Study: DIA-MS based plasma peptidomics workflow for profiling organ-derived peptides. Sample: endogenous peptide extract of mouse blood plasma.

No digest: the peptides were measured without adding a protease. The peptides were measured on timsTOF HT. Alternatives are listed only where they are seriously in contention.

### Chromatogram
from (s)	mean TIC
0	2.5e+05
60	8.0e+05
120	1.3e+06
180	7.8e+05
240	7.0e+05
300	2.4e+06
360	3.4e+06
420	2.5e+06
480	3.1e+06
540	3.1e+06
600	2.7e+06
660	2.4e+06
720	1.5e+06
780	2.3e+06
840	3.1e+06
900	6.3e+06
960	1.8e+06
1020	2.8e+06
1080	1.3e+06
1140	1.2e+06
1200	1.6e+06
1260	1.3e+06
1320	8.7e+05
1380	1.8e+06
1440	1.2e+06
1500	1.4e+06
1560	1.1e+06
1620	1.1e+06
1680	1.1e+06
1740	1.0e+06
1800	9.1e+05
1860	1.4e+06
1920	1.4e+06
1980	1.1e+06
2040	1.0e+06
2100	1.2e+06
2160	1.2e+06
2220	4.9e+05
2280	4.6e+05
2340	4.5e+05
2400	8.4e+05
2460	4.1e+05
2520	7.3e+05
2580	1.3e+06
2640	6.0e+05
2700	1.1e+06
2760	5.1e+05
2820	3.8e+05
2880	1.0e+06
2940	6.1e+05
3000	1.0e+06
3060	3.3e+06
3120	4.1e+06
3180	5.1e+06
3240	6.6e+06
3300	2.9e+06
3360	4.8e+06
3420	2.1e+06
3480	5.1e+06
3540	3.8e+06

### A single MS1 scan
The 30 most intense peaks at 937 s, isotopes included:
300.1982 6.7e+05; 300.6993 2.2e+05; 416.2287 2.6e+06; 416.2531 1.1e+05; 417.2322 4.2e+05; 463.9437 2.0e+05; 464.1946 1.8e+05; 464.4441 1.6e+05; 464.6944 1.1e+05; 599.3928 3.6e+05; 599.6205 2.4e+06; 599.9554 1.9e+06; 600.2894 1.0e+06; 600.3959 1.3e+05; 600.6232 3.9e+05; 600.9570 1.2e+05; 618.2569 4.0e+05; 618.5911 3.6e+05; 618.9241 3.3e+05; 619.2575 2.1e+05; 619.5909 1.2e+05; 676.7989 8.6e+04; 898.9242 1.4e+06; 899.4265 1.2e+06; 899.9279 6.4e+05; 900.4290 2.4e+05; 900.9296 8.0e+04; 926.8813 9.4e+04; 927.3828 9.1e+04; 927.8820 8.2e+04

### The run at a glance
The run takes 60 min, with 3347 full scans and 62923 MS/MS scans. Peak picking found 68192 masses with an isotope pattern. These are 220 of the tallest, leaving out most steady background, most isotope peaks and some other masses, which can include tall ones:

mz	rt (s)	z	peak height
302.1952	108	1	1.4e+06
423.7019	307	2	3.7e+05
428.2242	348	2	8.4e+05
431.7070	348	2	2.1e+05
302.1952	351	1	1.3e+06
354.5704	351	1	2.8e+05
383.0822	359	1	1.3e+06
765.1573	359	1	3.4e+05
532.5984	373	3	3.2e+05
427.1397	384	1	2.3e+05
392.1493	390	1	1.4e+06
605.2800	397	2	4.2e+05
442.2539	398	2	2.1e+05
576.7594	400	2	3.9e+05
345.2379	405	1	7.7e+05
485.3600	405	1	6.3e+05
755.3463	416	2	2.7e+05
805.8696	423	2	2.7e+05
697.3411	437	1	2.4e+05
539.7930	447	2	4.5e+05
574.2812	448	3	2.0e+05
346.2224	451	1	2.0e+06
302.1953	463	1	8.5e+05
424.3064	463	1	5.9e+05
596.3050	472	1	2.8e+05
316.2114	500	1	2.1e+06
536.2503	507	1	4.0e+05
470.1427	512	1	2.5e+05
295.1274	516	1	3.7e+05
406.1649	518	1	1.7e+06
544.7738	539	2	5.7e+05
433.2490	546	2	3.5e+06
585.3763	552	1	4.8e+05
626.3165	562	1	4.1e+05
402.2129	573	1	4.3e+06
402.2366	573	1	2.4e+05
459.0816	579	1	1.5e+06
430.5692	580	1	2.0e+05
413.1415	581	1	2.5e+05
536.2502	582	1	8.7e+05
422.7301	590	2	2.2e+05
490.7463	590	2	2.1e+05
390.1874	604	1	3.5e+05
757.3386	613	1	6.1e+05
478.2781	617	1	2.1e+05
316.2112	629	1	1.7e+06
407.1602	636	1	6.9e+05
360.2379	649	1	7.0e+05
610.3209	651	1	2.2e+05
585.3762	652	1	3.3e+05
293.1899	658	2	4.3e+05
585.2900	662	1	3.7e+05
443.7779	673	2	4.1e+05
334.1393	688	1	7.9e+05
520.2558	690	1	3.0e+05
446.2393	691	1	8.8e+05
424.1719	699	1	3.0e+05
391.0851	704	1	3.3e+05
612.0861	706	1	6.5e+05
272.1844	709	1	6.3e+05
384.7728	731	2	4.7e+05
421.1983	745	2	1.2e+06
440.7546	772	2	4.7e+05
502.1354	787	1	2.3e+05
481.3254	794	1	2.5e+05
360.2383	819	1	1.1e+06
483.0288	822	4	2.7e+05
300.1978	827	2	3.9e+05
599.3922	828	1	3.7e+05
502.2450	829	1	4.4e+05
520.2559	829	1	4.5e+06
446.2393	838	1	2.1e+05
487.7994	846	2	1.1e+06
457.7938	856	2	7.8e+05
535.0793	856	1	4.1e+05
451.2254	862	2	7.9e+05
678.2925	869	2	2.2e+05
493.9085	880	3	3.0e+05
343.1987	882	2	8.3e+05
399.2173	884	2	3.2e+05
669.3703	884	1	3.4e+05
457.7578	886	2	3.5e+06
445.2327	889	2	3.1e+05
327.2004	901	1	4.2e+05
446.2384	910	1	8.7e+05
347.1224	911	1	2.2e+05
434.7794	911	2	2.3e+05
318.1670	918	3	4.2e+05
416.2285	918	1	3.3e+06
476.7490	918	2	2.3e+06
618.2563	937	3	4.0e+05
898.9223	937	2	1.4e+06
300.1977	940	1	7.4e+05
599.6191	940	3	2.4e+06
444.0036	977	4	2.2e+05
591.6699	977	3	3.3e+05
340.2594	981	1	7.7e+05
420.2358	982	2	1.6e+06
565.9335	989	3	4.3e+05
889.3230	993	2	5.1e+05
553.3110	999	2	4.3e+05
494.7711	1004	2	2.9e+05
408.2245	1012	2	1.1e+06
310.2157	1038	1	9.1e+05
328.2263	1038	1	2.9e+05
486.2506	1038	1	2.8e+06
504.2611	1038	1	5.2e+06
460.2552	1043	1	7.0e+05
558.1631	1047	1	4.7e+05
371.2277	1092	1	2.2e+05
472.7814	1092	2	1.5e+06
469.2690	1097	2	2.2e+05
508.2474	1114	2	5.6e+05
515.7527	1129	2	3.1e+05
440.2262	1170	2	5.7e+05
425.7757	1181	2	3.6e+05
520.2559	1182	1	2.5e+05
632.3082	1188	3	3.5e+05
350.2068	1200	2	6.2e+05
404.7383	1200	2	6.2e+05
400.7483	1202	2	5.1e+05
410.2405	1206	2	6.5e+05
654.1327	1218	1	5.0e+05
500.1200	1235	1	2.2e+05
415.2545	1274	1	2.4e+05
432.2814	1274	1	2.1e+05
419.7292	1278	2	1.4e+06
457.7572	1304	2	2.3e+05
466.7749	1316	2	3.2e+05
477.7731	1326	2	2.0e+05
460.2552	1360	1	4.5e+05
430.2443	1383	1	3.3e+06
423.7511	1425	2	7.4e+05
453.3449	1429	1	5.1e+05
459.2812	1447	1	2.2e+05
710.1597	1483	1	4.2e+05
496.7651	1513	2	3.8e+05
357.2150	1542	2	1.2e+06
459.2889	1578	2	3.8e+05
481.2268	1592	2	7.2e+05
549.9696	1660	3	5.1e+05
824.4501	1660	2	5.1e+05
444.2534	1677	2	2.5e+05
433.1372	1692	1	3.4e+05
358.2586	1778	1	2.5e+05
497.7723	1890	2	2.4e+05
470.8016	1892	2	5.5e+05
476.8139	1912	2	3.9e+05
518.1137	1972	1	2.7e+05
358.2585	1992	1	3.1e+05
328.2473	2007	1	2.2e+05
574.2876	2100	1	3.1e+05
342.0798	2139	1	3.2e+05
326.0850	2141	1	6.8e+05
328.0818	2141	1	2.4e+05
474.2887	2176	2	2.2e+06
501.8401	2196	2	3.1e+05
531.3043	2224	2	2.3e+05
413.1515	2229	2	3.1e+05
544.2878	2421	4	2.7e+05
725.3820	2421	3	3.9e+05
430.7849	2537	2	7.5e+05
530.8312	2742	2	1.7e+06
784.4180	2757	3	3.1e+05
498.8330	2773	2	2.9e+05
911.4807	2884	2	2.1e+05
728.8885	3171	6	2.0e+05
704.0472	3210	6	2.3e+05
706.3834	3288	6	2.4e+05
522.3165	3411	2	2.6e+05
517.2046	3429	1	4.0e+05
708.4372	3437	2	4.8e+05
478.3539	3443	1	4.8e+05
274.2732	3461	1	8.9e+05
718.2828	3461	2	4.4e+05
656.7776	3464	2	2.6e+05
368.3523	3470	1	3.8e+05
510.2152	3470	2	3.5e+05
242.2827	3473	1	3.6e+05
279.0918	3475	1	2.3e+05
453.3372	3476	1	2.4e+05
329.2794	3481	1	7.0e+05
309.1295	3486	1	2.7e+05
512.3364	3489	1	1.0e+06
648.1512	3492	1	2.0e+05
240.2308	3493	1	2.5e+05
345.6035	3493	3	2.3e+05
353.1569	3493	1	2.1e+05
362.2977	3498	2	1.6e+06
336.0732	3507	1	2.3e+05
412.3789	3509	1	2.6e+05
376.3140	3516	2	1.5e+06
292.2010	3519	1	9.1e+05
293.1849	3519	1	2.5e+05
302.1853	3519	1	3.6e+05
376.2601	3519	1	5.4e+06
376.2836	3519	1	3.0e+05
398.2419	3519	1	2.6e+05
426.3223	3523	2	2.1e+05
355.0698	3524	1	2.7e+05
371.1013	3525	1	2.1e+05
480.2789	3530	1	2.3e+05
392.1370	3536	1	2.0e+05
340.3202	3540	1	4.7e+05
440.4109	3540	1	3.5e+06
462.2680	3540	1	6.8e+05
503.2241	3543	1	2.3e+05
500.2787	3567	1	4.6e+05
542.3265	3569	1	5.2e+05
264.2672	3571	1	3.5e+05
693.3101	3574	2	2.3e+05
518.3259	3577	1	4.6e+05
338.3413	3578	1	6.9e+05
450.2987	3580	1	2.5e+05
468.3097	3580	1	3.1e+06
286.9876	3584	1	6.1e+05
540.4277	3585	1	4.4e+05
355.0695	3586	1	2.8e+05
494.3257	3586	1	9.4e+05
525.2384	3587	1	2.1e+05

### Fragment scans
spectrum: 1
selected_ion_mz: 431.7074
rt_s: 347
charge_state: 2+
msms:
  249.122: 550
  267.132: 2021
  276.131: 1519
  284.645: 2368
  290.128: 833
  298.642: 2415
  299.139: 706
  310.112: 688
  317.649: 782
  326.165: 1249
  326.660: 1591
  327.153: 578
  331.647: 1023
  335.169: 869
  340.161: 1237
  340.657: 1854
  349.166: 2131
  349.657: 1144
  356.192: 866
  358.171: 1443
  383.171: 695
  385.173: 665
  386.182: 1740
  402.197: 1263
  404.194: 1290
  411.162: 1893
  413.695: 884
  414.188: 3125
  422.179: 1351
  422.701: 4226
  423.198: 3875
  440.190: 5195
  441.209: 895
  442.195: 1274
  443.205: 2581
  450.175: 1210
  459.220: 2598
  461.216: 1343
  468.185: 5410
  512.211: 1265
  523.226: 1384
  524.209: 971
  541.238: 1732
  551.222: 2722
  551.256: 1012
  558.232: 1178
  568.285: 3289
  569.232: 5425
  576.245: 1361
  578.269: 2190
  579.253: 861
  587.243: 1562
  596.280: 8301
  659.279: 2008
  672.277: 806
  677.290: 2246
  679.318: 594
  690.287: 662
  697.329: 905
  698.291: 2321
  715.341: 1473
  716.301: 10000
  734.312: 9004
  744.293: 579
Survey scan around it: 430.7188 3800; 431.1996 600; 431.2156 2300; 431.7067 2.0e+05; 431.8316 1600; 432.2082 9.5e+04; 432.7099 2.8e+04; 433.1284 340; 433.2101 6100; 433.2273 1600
Likeliest peptide: KGTDGHTF (confident)
Fragment assignments:
y7-H2O: 716.30
y7: 734.31
b6: 596.28
precursor-H2O++: 422.70
precursor-NH3++: 423.20
a6: 568.29
b5: 459.22
y4-H2O: 443.21
b6++: 298.64
y6: 677.29
b6-H2O: 578.27
b7++: 349.17
y2: 267.13
y6-H2O: 659.28
int(TDGH): 411.16
b7-NH3++: 340.66
y3-H2O: 386.18
y5: 576.25
y4: 461.22
y3: 404.19
b5-NH3: 442.20
b4: 402.20
b7-H2O++: 340.16
y5-H2O: 558.23
b7: 697.33
b5-H2O: 441.21
b6-NH3: 579.25
b6-NH3++: 290.13
b4-NH3: 385.17
b7-H2O: 679.32
y2-H2O: 249.12

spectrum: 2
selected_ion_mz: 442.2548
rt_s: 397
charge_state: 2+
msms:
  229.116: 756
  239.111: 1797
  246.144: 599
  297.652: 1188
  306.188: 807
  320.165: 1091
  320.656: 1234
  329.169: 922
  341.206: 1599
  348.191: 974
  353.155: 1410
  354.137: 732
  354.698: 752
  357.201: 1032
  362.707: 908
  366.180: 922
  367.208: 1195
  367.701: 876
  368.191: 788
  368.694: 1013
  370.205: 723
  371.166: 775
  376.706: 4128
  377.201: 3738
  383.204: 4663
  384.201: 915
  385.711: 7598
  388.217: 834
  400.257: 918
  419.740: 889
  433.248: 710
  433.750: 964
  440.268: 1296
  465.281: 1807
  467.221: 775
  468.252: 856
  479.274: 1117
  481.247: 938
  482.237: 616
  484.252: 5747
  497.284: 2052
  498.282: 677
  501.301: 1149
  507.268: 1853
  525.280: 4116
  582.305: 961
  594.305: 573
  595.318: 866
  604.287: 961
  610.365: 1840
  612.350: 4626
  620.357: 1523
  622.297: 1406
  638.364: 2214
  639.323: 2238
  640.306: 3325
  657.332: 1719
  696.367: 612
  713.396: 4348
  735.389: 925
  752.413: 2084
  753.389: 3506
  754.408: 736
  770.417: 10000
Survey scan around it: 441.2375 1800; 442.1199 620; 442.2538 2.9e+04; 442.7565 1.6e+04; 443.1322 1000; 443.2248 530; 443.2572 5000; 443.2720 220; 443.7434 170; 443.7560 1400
Likeliest peptide: LGTKTHNL (confident)
Fragment assignments:
y7: 770.42
y7++: 385.71
y4: 484.25
y3: 383.20
y5: 612.35
y6: 713.40
b7++: 376.71
y7-NH3++: 377.20
y7-NH3: 753.39
b6: 638.36
b7: 752.41
a6: 610.37
b6-H2O: 620.36
int(THN): 353.16
int(KTH): 367.21
b5: 501.30
y6++: 357.20
y3-NH3: 366.18
b4: 400.26
b7-H2O++: 367.70
y5-NH3: 595.32
int(GTKT): 388.22
b7-NH3++: 368.19
y4-NH3: 467.22
y2-NH3: 229.12
precursor-H2O++: 433.25
y6-NH3: 696.37
y2: 246.14

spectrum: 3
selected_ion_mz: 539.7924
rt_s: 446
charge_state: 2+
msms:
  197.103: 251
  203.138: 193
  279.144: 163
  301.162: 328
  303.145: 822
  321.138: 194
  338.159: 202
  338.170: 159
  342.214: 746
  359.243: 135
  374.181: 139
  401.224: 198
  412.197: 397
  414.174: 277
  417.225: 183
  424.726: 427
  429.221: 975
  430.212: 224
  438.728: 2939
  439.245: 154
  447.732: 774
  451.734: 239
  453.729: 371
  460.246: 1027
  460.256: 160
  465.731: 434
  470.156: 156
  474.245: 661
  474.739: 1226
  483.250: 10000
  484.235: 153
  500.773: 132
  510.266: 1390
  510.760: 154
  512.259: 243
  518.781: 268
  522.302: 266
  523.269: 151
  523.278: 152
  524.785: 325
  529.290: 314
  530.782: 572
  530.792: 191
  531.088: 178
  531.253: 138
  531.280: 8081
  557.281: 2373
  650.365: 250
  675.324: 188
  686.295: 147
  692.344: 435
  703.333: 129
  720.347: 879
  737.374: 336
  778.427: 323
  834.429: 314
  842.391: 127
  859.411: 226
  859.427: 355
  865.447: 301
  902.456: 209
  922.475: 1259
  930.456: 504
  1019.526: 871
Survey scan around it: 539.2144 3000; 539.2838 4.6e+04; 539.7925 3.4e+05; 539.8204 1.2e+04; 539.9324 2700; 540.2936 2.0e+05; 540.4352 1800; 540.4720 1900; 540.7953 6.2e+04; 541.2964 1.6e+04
Likeliest peptide: RGSQQYRAL (confident)
Fragment assignments:
precursor-NH3++: 531.28
b7++: 438.73
b5: 557.28
y8: 922.48
b4: 429.22
b6: 720.35
y3-NH3: 342.21
b8++: 474.25
precursor-H2O++: 530.78
b8-NH3: 930.46
a6: 692.34
b8-NH3++: 465.73
b4-NH3: 412.20
b3: 301.16
y6: 778.43
y7: 865.45
y4: 522.30
b2-NH3: 197.10
y5: 650.37
b7-NH3: 859.41
b7-NH3++: 430.21
a4: 401.22
y2: 203.14
b5++: 279.14
y3: 359.24

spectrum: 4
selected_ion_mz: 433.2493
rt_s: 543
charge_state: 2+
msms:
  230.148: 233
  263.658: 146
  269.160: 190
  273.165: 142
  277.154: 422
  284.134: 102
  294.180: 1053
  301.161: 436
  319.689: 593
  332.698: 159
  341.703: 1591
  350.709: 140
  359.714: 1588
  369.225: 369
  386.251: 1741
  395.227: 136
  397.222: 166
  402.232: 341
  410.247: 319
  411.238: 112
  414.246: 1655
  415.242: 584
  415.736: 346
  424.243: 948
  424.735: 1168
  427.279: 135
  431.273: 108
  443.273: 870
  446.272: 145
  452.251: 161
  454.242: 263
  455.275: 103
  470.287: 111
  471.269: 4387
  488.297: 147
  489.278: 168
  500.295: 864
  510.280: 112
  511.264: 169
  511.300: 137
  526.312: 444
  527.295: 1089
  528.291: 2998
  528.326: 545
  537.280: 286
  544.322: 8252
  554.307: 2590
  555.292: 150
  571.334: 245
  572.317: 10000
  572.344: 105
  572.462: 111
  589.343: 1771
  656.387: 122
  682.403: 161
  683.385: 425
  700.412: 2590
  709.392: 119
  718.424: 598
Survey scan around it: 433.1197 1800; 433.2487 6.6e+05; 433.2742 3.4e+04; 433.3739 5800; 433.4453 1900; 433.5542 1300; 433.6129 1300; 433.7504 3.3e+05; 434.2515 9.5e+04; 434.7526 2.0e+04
Likeliest peptide: RGSIGTKF (confident)
Fragment assignments:
b6: 572.32
a6: 544.32
b5: 471.27
b6-H2O: 554.31
b7: 700.41
a4: 386.25
b4: 414.25
b7-H2O++: 341.70
precursor-NH3++: 424.74
y2: 294.18
precursor-H2O++: 424.24
a5: 443.27
b3: 301.16
b7-NH3: 683.39
y2-NH3: 277.15
b5-NH3: 454.24
int(TK): 230.15
b4-NH3: 397.22
b7-H2O: 682.40
y4: 452.25
b6-NH3: 555.29
a3: 273.17
b7++: 350.71
y3: 395.23
y7: 709.39
b3-NH3: 284.13

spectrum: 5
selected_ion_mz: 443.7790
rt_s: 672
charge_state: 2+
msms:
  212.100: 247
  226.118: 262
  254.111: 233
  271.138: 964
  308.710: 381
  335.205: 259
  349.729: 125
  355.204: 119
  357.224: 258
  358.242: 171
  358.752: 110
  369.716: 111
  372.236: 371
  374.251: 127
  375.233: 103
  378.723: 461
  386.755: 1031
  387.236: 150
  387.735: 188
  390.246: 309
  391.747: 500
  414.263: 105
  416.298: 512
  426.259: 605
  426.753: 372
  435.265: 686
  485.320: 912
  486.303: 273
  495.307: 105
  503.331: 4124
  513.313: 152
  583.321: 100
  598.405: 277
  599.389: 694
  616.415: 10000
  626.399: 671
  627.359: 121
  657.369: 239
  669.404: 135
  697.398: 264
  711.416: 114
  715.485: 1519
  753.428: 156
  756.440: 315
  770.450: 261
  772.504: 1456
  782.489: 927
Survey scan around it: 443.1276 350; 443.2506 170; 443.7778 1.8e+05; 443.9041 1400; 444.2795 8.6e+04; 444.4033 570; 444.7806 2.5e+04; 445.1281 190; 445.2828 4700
Likeliest peptide: NGVLSRKL (confident)
Fragment assignments:
y5: 616.42
y4: 503.33
y6: 715.49
y7: 772.50
y7++: 386.76
b3: 271.14
y4-H2O: 485.32
y5-NH3: 599.39
precursor-NH3++: 435.27
y3: 416.30
y5++: 308.71
int(SRK): 372.24
y5-H2O: 598.41
y4-NH3: 486.30
int(LSR): 357.22
b3-NH3: 254.11
y6++: 358.24
y6-NH3++: 349.73
b6: 627.36
b7-NH3++: 369.72

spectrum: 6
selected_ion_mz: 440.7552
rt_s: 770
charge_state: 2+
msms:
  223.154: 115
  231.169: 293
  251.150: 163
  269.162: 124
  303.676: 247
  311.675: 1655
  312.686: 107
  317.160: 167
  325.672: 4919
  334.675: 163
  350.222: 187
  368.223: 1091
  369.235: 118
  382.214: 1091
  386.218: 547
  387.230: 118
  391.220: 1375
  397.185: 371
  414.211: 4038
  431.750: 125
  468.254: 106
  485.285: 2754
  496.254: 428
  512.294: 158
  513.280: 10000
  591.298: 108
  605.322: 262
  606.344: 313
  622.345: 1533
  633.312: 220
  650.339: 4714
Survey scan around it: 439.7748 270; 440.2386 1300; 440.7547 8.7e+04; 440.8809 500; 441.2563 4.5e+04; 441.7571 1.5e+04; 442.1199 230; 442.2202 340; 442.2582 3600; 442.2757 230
Likeliest peptide: RGAEVHLV (confident)
Fragment assignments:
b5: 513.28
b6++: 325.67
b6: 650.34
b4: 414.21
a5: 485.29
a6: 622.35
y3: 368.22
b7++: 382.21
b5-NH3: 496.25
b4-NH3: 397.19
y2: 231.17
b6-NH3: 633.31
b6-NH3++: 317.16
int(HL): 251.15
precursor-H2O++: 431.75
int(HL-CO): 223.15

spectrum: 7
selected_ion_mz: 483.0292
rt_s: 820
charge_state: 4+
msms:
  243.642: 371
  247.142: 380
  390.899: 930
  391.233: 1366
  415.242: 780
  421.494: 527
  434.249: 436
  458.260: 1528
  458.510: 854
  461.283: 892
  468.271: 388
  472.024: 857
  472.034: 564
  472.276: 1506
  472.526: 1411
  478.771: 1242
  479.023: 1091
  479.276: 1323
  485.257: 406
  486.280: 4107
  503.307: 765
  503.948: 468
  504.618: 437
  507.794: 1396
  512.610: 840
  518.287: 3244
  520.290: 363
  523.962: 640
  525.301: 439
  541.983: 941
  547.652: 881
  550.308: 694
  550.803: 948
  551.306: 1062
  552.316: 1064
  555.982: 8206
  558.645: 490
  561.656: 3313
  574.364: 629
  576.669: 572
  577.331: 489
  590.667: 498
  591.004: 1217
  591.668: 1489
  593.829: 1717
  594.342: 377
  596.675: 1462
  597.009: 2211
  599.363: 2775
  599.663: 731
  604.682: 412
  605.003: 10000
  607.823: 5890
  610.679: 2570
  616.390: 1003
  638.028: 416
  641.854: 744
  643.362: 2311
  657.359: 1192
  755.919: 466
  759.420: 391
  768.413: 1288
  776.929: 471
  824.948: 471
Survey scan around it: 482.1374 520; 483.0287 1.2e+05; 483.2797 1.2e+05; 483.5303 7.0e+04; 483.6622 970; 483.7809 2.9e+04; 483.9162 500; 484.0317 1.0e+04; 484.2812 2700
Likeliest peptide: VFINRERANNVLARTR (confident)
Fragment assignments:
b10++: 607.82
y4-NH3: 486.28
y14+++: 561.66
y5-NH3: 599.36
y15+++: 610.68
b7++: 458.26
y8++: 472.28
y9++: 507.79
precursor-NH3++++ 2nd isotope: 479.28
precursor-NH3++++: 478.77
b11++: 657.36
precursor-NH3++++ isotope: 479.02
b9++ isotope: 551.31
y5: 616.39
b9++: 550.80
y10+++: 390.90
y3-NH3: 415.24
y4: 503.31
y11-NH3++: 641.85
y13+++: 523.96
y14++++: 421.49
y10-NH3++: 577.33
y13-NH3++: 776.93
b6: 759.42
b2: 247.14
y4-NH3++: 243.64

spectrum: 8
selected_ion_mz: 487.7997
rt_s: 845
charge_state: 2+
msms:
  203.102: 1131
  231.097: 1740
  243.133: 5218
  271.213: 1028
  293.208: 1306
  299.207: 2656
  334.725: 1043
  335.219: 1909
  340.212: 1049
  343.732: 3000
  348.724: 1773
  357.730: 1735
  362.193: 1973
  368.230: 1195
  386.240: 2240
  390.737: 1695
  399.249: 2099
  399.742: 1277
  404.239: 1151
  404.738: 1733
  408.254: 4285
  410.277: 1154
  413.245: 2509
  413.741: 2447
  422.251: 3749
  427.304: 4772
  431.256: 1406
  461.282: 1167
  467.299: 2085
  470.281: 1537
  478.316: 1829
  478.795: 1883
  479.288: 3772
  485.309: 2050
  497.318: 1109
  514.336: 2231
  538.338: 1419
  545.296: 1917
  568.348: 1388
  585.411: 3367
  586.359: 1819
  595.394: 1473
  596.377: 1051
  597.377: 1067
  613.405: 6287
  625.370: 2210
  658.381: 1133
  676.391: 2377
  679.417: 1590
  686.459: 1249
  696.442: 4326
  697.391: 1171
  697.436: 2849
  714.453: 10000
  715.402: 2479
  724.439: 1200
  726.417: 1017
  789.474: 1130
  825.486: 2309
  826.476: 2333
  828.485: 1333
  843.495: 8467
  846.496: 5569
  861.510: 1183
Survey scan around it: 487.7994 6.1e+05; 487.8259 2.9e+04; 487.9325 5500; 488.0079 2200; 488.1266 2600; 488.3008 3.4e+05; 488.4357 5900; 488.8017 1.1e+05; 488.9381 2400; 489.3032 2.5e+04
Likeliest peptide: KGIKSVTEL (confident)
Fragment assignments:
b7: 714.45
b8: 843.50
b6: 613.41
y8: 846.50
y2-H2O: 243.13
b4: 427.30
b7-H2O: 696.44
precursor-NH3++: 479.29
b8++: 422.25
a6: 585.41
b3: 299.21
b8-H2O++: 413.25
b8-NH3++: 413.74
y6: 676.39
b8-NH3: 826.48
b8-H2O: 825.49
y7-H2O++: 386.24
b5: 514.34
y3: 362.19
precursor-H2O++: 478.80
b7-H2O++: 348.72
int(TE): 231.10
b7++: 357.73
b6-H2O: 595.39
y8-H2O: 828.49
a7: 686.46
b4-NH3: 410.28
y6-H2O: 658.38
int(TE-CO): 203.10
y7: 789.47
b6-NH3: 596.38
a3: 271.21

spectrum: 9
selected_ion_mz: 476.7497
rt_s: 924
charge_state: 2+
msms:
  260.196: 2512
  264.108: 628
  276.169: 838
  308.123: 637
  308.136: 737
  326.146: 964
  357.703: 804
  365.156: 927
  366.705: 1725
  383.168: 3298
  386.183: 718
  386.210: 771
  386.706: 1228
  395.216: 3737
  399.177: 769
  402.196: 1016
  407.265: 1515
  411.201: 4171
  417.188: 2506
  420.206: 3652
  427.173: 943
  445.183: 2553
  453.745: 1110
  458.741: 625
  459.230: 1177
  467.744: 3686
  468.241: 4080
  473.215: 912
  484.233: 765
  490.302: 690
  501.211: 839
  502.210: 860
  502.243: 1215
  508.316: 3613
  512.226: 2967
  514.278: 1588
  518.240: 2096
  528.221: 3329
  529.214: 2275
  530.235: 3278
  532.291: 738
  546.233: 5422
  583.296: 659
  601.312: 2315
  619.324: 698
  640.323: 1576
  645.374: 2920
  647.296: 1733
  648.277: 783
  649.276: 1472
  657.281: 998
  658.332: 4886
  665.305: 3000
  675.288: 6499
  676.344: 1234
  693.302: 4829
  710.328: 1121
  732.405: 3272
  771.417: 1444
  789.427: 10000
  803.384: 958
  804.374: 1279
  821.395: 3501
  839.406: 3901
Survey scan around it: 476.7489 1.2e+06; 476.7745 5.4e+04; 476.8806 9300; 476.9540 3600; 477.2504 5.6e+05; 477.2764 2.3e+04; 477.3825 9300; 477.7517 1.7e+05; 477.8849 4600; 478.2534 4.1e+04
Likeliest peptide: YGSHTFKL (confident)
Fragment assignments:
y7: 789.43
b6-H2O: 675.29
b5: 546.23
b6: 693.30
b7++: 411.20
precursor-NH3++: 468.24
y7++: 395.22
precursor-H2O++: 467.74
y4: 508.32
b7: 821.40
b5-H2O: 528.22
int(GSHT): 383.17
y6: 732.41
a6: 665.31
y5: 645.37
b4: 445.18
y2: 260.20
a4: 417.19
a5: 518.24
y6++: 366.71
int(HTFK): 514.28
y3: 407.27
y7-H2O: 771.42
b7-NH3: 804.37
y7-NH3++: 386.71
b7-H2O++: 402.20
int(SHT): 326.15
b7-H2O: 803.38
b4-H2O: 427.17
int(SHTF): 473.22
int(FK): 276.17
y6-H2O++: 357.70
y7-H2O++: 386.21
int(SHT-H2O): 308.14
int(HTF): 386.18
y4-H2O: 490.30
b3: 308.12

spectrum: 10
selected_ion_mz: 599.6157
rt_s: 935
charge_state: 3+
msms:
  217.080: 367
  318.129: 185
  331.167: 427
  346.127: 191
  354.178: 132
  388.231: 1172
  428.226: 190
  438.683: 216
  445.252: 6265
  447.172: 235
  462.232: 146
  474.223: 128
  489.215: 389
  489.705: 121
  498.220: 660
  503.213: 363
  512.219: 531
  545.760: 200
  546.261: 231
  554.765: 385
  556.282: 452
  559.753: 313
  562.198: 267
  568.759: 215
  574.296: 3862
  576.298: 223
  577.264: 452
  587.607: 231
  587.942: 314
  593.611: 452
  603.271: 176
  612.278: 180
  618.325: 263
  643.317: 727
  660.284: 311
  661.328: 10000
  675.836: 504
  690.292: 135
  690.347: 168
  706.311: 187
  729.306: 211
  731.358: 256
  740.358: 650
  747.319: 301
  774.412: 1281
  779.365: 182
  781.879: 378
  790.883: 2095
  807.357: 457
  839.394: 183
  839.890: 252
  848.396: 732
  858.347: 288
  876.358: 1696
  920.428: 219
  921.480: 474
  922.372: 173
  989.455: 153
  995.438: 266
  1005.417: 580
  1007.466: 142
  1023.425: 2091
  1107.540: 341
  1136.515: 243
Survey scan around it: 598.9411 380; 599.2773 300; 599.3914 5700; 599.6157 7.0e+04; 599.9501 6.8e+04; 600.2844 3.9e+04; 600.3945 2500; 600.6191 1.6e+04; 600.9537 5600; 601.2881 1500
Likeliest peptide: TDTEDKGEFLSEGGGVR (confident)
Fragment assignments:
y7: 661.33
y5: 445.25
y6: 574.30
y15++: 790.88
b9: 1023.43
b8: 876.36
y8: 774.41
y4: 388.23
y16++: 848.40
y7-H2O: 643.32
y14++: 740.36
b9-H2O: 1005.42
b9++: 512.22
y13++: 675.84
y9: 921.48
y6-H2O: 556.28
precursor-H2O+++: 593.61
y7++: 331.17
y15-H2O++: 781.88
b2: 217.08
b9-H2O++: 503.21
y11: 1107.54
b10-H2O++: 559.75
b7: 747.32
b8-H2O: 858.35
b5: 562.20
a9: 995.44
y12++: 618.33
y14-H2O++: 731.36
y16-NH3++: 839.89
b10: 1136.52
b4: 447.17
y11-NH3++ isotope: 546.26
b8++: 438.68
b10++: 568.76
b7-H2O: 729.31
y11-NH3++: 545.76
int(DTE): 346.13
y5-NH3: 428.23
b3: 318.13
y16-H2O++: 839.39
b11++: 612.28
b11-H2O++: 603.27
int(KGEF): 462.23
b6: 690.29
int(TEDK): 474.22

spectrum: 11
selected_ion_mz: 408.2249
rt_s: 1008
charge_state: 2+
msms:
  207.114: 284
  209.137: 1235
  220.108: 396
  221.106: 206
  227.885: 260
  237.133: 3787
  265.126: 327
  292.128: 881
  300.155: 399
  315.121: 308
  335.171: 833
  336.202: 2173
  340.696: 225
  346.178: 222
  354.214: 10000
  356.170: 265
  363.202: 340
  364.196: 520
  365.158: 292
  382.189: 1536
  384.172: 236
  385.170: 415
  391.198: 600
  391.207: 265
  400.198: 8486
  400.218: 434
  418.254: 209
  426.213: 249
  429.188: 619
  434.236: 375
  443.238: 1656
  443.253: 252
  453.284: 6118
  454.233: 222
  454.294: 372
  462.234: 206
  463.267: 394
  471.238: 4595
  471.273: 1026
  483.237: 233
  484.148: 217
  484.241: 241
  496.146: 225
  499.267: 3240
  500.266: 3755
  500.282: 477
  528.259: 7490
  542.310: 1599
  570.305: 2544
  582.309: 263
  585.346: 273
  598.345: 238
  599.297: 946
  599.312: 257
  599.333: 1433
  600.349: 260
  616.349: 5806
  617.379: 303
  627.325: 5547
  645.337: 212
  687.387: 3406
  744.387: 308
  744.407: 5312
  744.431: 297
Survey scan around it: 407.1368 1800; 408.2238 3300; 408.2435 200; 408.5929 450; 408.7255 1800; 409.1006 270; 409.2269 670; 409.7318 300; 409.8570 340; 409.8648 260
Likeliest peptide: AGAYVHVV (confident)
Fragment assignments:
y3: 354.21
int(YVH): 400.20
y4: 453.28
y5: 616.35
y7: 744.41
int(AYVH): 471.24
y6: 687.39
int(YVHV): 499.27
y3-H2O: 336.20
b6: 599.30
int(GAYV): 391.20
b6++: 300.16
b5: 462.23

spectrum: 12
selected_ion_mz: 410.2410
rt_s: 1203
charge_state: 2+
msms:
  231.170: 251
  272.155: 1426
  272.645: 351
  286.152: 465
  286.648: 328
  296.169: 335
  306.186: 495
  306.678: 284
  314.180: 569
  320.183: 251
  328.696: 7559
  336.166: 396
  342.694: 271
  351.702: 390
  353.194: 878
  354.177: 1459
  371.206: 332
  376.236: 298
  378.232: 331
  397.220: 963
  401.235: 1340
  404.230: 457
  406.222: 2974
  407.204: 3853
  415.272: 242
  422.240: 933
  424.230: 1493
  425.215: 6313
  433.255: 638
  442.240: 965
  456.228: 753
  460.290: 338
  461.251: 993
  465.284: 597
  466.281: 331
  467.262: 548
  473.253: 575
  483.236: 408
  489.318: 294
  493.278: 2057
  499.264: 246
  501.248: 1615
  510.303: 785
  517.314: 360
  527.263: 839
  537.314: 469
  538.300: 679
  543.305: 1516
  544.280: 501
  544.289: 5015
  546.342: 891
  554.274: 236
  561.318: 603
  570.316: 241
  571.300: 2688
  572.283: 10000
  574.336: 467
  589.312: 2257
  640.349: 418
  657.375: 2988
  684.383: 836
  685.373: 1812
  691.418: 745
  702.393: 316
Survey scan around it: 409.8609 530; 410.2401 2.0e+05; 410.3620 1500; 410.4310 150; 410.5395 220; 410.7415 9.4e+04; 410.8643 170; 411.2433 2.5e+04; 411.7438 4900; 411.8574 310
Likeliest peptide: QGGKAFIV (confident)
Fragment assignments:
b6-NH3: 572.28
b5-NH3: 425.22
b6-H2O: 571.30
b6: 589.31
b7-NH3: 685.37
b5-H2O: 424.23
b4-NH3: 354.18
precursor-H2O++: 401.24
b5: 442.24
b4-H2O: 353.19
b7-H2O: 684.38
y7: 691.42
a6: 561.32
b6-H2O++: 286.15
int(GKAF): 404.23
b7++: 351.70
int(KAFI): 460.29
b4: 371.21
y3: 378.23
b6-NH3++: 286.65
b7: 702.39
b7-H2O++: 342.69
y2: 231.17

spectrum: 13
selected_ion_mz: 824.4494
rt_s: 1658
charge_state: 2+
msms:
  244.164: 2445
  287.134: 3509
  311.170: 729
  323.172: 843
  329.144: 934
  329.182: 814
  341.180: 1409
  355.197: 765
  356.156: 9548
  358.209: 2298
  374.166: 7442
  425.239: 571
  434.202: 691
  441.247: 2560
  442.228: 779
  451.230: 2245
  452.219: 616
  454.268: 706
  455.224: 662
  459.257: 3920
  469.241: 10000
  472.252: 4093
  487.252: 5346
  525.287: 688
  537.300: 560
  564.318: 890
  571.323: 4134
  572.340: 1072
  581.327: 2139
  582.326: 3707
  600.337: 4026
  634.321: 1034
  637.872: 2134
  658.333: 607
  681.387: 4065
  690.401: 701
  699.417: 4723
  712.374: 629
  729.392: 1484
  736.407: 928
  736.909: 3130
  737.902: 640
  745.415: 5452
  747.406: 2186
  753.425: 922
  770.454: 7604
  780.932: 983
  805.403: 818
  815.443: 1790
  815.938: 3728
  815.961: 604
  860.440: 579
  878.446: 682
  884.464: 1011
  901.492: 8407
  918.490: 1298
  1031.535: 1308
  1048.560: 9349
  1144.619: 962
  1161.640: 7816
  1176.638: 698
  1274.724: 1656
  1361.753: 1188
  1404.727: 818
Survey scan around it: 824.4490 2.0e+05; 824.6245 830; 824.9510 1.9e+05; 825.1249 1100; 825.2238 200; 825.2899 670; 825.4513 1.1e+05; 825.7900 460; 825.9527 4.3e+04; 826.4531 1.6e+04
Likeliest peptide: SAQSILFMAKVNNPK (confident)
Fragment assignments:
b5-H2O: 469.24
b4-H2O: 356.16
y9: 1048.56
y8: 901.49
y10: 1161.64
y7: 770.45
b4: 374.17
y13++: 745.42
b5: 487.25
y6: 699.42
y5: 571.32
y4: 472.25
y12++: 681.39
b6: 600.34
a5: 459.26
precursor-NH3++: 815.94
b6-H2O: 582.33
b3: 287.13
y13-NH3++: 736.91
y2: 244.16
y3: 358.21
b7: 747.41
y10++: 581.33
y11++: 637.87
precursor-H2O++: 815.44
y11: 1274.72
b7-H2O: 729.39
y3-NH3: 341.18
y9-NH3: 1031.54
y12: 1361.75
a6: 572.34
y8-NH3: 884.46
y14++: 780.93
y10-NH3: 1144.62
y13-H2O++: 736.41
y7-NH3: 753.43
b13: 1404.73
int(QSI): 329.18
int(QSI-H2O): 311.17
b11: 1176.64
b8: 878.45
y4-NH3: 455.22
b8-H2O: 860.44

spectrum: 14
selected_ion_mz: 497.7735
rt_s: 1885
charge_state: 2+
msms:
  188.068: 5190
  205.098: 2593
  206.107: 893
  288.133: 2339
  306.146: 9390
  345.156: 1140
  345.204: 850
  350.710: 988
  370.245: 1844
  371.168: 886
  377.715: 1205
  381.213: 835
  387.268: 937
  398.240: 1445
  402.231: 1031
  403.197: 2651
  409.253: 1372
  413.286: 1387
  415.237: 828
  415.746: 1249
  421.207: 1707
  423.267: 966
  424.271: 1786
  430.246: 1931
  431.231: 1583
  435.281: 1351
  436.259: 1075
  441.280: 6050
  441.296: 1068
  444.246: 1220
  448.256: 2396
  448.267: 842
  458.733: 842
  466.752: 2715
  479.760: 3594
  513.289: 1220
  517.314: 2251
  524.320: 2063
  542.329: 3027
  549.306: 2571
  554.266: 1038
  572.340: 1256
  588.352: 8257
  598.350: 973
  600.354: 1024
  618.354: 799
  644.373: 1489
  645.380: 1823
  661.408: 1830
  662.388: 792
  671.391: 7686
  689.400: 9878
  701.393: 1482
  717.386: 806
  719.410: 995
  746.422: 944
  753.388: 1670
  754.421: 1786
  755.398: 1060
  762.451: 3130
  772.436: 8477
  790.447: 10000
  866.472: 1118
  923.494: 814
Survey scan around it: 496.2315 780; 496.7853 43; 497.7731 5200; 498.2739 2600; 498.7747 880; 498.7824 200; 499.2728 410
Likeliest peptide: AGLKAFTTW (confident)
Fragment assignments:
b8: 790.45
b7: 689.40
y2: 306.15
b8-H2O: 772.44
b6: 588.35
b7-H2O: 671.39
b5: 441.28
a8: 762.45
y1: 205.10
int(KAFT): 448.26
y2-H2O: 288.13
b4: 370.25
a7: 661.41
int(AFTT): 421.21
y6: 753.39
a5: 413.29
y7: 866.47
y4: 554.27
b5-H2O: 423.27
b7++: 345.20
y8: 923.49

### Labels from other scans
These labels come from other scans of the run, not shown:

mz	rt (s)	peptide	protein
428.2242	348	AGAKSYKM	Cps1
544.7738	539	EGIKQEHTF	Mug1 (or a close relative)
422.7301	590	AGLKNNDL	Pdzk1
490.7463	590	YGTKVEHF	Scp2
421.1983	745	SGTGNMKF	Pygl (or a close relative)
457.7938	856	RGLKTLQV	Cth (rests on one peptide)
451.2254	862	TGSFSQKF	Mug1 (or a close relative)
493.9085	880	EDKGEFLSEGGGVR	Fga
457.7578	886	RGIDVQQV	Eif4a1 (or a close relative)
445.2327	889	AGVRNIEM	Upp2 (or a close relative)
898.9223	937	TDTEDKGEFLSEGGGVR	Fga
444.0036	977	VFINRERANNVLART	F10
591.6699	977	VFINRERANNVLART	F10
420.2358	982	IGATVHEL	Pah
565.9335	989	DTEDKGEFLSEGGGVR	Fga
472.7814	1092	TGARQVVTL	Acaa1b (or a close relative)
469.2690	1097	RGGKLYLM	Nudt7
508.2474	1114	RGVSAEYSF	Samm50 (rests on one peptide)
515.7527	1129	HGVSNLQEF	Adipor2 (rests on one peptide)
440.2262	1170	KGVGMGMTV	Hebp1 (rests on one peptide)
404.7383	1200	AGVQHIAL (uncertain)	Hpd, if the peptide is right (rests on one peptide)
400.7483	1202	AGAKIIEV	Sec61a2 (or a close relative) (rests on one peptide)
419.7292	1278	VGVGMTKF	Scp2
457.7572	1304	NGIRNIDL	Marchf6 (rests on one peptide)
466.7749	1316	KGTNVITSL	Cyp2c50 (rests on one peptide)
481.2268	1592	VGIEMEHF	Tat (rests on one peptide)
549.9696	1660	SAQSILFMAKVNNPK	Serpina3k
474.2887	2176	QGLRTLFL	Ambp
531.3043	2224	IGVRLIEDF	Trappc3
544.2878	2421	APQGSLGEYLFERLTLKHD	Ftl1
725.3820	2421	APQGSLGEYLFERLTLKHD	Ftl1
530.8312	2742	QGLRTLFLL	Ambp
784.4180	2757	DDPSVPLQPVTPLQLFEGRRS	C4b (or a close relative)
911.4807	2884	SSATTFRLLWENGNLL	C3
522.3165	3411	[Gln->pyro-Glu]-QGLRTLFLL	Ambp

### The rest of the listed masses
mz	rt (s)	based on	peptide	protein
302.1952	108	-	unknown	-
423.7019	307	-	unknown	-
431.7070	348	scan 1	KGTDGHTF	Entpd5
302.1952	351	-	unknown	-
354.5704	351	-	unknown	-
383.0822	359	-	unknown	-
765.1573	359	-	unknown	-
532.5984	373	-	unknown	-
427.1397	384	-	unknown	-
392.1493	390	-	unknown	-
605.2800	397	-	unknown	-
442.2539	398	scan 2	LGTKTHNL	Upp2
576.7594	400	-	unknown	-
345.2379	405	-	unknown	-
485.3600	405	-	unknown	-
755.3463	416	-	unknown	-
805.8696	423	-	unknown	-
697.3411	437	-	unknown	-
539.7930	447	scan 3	RGSQQYRAL	Tubb5 (or a close relative)
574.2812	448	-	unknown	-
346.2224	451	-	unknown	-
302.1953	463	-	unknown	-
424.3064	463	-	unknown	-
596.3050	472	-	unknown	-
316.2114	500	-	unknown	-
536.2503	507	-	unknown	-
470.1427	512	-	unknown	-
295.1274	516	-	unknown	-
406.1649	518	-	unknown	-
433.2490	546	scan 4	RGSIGTKF	Scp2
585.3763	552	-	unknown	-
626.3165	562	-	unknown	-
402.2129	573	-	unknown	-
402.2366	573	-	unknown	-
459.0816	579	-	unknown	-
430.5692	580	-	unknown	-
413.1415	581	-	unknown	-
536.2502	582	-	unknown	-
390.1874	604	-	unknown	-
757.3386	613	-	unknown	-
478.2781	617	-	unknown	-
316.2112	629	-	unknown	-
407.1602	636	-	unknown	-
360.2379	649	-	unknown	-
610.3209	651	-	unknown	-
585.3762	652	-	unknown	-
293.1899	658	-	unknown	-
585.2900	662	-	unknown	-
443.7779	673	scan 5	NGVLSRKL	Pah
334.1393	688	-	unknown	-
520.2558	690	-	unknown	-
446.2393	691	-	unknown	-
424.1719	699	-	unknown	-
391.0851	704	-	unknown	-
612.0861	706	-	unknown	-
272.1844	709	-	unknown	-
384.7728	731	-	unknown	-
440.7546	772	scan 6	RGAEVHLV	Cps1
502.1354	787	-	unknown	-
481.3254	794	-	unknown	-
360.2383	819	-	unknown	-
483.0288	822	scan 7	VFINRERANNVLARTR	F10
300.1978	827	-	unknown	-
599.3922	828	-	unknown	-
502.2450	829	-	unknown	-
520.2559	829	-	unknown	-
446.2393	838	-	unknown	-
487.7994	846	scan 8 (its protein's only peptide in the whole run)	KGIKSVTEL	Fabp1 (rests on one peptide)
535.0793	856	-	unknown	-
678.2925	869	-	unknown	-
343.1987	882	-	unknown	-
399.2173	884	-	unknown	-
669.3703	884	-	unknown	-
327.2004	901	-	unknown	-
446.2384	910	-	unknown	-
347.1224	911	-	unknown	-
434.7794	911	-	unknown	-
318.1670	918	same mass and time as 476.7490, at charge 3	YGSHTFKL	Cat
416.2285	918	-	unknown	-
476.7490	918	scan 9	YGSHTFKL	Cat
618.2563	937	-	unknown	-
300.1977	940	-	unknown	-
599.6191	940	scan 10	TDTEDKGEFLSEGGGVR	Fga
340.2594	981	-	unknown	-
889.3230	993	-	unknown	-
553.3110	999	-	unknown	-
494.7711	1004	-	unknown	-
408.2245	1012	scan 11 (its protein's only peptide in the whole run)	AGAYVHVV	Tmbim6 (rests on one peptide)
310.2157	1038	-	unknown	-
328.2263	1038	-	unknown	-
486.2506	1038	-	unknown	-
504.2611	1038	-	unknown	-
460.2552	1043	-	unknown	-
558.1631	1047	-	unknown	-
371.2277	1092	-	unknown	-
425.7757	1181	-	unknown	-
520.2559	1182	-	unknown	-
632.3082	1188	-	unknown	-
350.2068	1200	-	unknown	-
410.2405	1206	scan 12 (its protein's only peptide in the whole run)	QGGKAFIV	Gstp1 (or a close relative) (rests on one peptide)
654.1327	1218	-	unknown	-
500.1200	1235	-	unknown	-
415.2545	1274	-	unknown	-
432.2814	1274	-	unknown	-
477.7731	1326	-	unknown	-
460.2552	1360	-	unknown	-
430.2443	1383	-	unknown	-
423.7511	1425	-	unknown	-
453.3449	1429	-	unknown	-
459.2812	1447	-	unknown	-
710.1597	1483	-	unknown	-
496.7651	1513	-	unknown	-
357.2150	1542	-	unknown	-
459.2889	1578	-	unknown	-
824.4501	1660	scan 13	SAQSILFMAKVNNPK	Serpina3k
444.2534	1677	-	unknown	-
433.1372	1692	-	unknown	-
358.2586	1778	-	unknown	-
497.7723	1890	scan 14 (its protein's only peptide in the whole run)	AGLKAFTTW	Acox1 (rests on one peptide)
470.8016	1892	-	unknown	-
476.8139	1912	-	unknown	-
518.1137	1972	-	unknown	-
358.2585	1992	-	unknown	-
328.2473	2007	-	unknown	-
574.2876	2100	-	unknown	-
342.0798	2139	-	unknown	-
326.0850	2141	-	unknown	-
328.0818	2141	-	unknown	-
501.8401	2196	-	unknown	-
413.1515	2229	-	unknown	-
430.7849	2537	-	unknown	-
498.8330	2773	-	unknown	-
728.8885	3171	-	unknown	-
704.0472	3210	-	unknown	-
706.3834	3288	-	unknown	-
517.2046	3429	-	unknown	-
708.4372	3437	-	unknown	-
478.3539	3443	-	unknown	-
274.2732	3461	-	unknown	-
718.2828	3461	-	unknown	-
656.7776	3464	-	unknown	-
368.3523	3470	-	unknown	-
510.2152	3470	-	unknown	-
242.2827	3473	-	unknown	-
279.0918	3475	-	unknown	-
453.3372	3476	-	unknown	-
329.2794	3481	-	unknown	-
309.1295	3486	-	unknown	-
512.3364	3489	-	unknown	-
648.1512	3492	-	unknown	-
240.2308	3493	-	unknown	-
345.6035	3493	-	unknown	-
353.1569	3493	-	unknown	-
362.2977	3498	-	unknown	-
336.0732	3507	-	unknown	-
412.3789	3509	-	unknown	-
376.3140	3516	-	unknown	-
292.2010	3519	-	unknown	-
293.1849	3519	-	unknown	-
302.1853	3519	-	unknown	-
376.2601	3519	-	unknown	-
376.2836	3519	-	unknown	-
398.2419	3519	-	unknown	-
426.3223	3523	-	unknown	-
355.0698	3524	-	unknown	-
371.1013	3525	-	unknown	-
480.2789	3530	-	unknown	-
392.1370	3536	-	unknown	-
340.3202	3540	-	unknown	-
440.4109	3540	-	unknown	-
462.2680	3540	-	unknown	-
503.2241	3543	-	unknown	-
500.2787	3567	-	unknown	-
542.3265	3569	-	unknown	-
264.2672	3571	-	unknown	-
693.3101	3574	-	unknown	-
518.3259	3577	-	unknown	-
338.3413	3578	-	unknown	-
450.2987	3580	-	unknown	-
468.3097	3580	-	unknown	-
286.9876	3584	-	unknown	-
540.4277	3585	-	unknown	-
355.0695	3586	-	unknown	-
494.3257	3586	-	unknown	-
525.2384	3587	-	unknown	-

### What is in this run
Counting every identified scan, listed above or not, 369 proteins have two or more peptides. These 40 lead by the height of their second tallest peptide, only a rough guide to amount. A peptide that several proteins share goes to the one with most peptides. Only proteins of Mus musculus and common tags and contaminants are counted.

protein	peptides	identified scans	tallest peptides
Protein AMBP (Ambp, Q07456)	3	33	2.2e+06 1.7e+06 5300
Sterol carrier protein 2 (Scp2, P32020)	5	21	3.5e+06 1.4e+06 2.1e+05
Phenylalanine-4-hydroxylase (Pah, P16331)	5	13	1.6e+06 6.9e+05 4.1e+05
Murinoglobulin-1 (Mug1, P28665)	5	12	7.9e+05 5.7e+05 4300
Carbamoyl-phosphate synthase [ammonia], mitochondrial (Cps1, Q8C196)	3	6	8.4e+05 4.7e+05 9000
Fibrinogen alpha chain (Fga, E9PV24)	88	255	2.4e+06 4.3e+05 3.0e+05
Coagulation factor X (F10, O88947)	5	12	3.3e+05 2.7e+05 2.1e+04
Uridine phosphorylase 2 (Upp2, Q8CGR7)	2	6	3.1e+05 2.1e+05
3-ketoacyl-CoA thiolase B, peroxisomal (Acaa1b, Q8VCH0)	3	8	1.5e+06 1.8e+05 2200
Catalase (Cat, P24270)	4	21	2.3e+06 1.7e+05 2.0e+04
Complement C4-B (C4b, P01029)	12	42	3.1e+05 1.5e+05 1.8e+04
Complement C3 (C3, P01027)	28	58	2.1e+05 1.2e+05 8.6e+04
Tubulin beta-5 chain (Tubb5, P99024)	7	13	4.5e+05 1.1e+05 3.8e+04
Prothrombin (F2, P19221)	9	31	1.7e+05 1.0e+05 2.7e+04
Histone H2B type 1-C/E/G (H2bc4, Q6ZWY9) (or a close relative)	5	14	1.1e+05 1.0e+05 3.8e+04
Delta(3,5)-Delta(2,4)-dienoyl-CoA isomerase, mitochondrial (Ech1, O35459)	3	8	8.6e+04 8.3e+04 0
Serine protease inhibitor A3K (Serpina3k, P07759)	21	74	5.1e+05 7.0e+04 2.6e+04
Beta-globin (Hbb-bs, A8DUK4)	64	91	1.2e+05 6.7e+04 2.4e+04
Peroxisomal coenzyme A diphosphatase NUDT7 (Nudt7, Q99P30)	2	4	2.2e+05 6.7e+04
Apolipoprotein A-II (Apoa2, P09813)	57	103	1.7e+05 6.1e+04 4.4e+04
Collagen alpha-1(I) chain (Col1a1, P11087)	41	49	1.6e+05 5.3e+04 3.5e+04
Collagen alpha-2(I) chain (Col1a2, Q01149)	28	42	9.5e+04 5.3e+04 5.2e+04
Keratin, type II cytoskeletal 6A (KRT6A, P02538, Homo sapiens), a common contaminant	7	9	6.4e+04 5.3e+04 5.1e+04
Alpha-1-antitrypsin 1-2 (Serpina1b, P22599)	49	125	1.1e+05 5.2e+04 3.9e+04
Ferritin light chain 1 (Ftl1, P29391)	6	23	3.9e+05 5.1e+04 1900
Apolipoprotein B-100 (Apob, E9Q414)	9	13	5.3e+04 5.0e+04 2.9e+04
Albumin (Alb, P07724)	73	110	1.5e+05 4.7e+04 3.7e+04
Osteocalcin (Bglap, P86546) (or a close relative)	12	27	4.4e+04 4.3e+04 4.1e+04
Apolipoprotein C-I (Apoc1, P34928)	23	54	4.3e+04 3.5e+04 3.3e+04
Pregnancy zone protein (Pzp, Q61838)	22	48	3.8e+04 3.5e+04 2.1e+04
Vasopressin-neurophysin 2-copeptin (Avp, P35455)	19	42	1.1e+05 3.4e+04 2.8e+04
Eukaryotic initiation factor 4A-I (Eif4a1, P60843) (or a close relative)	4	6	3.5e+06 3.2e+04 1.0e+04
High mobility group protein B1 (Hmgb1, P63158)	14	20	5.3e+04 3.1e+04 7000
Hemoglobin subunit alpha (Hba, P01942)	62	97	1.1e+05 3.0e+04 2.7e+04
Complement factor B (Cfb, P04186)	31	51	7.1e+05 2.9e+04 8100
Hepcidin-2 (Hamp2, Q80T19) (or a close relative)	13	30	6.0e+04 2.9e+04 2.3e+04
Complement component C8 beta chain (C8b, Q8BH35)	3	5	3.7e+04 2.8e+04 0
Transitional endoplasmic reticulum ATPase (Vcp, Q01853)	2	3	5.9e+04 2.6e+04
Alpha-2-HS-glycoprotein (Ahsg, P29699)	53	97	6.4e+04 2.5e+04 2.1e+04
Integral membrane protein 2B (Itm2b, O89051)	8	17	8.2e+04 2.5e+04 5500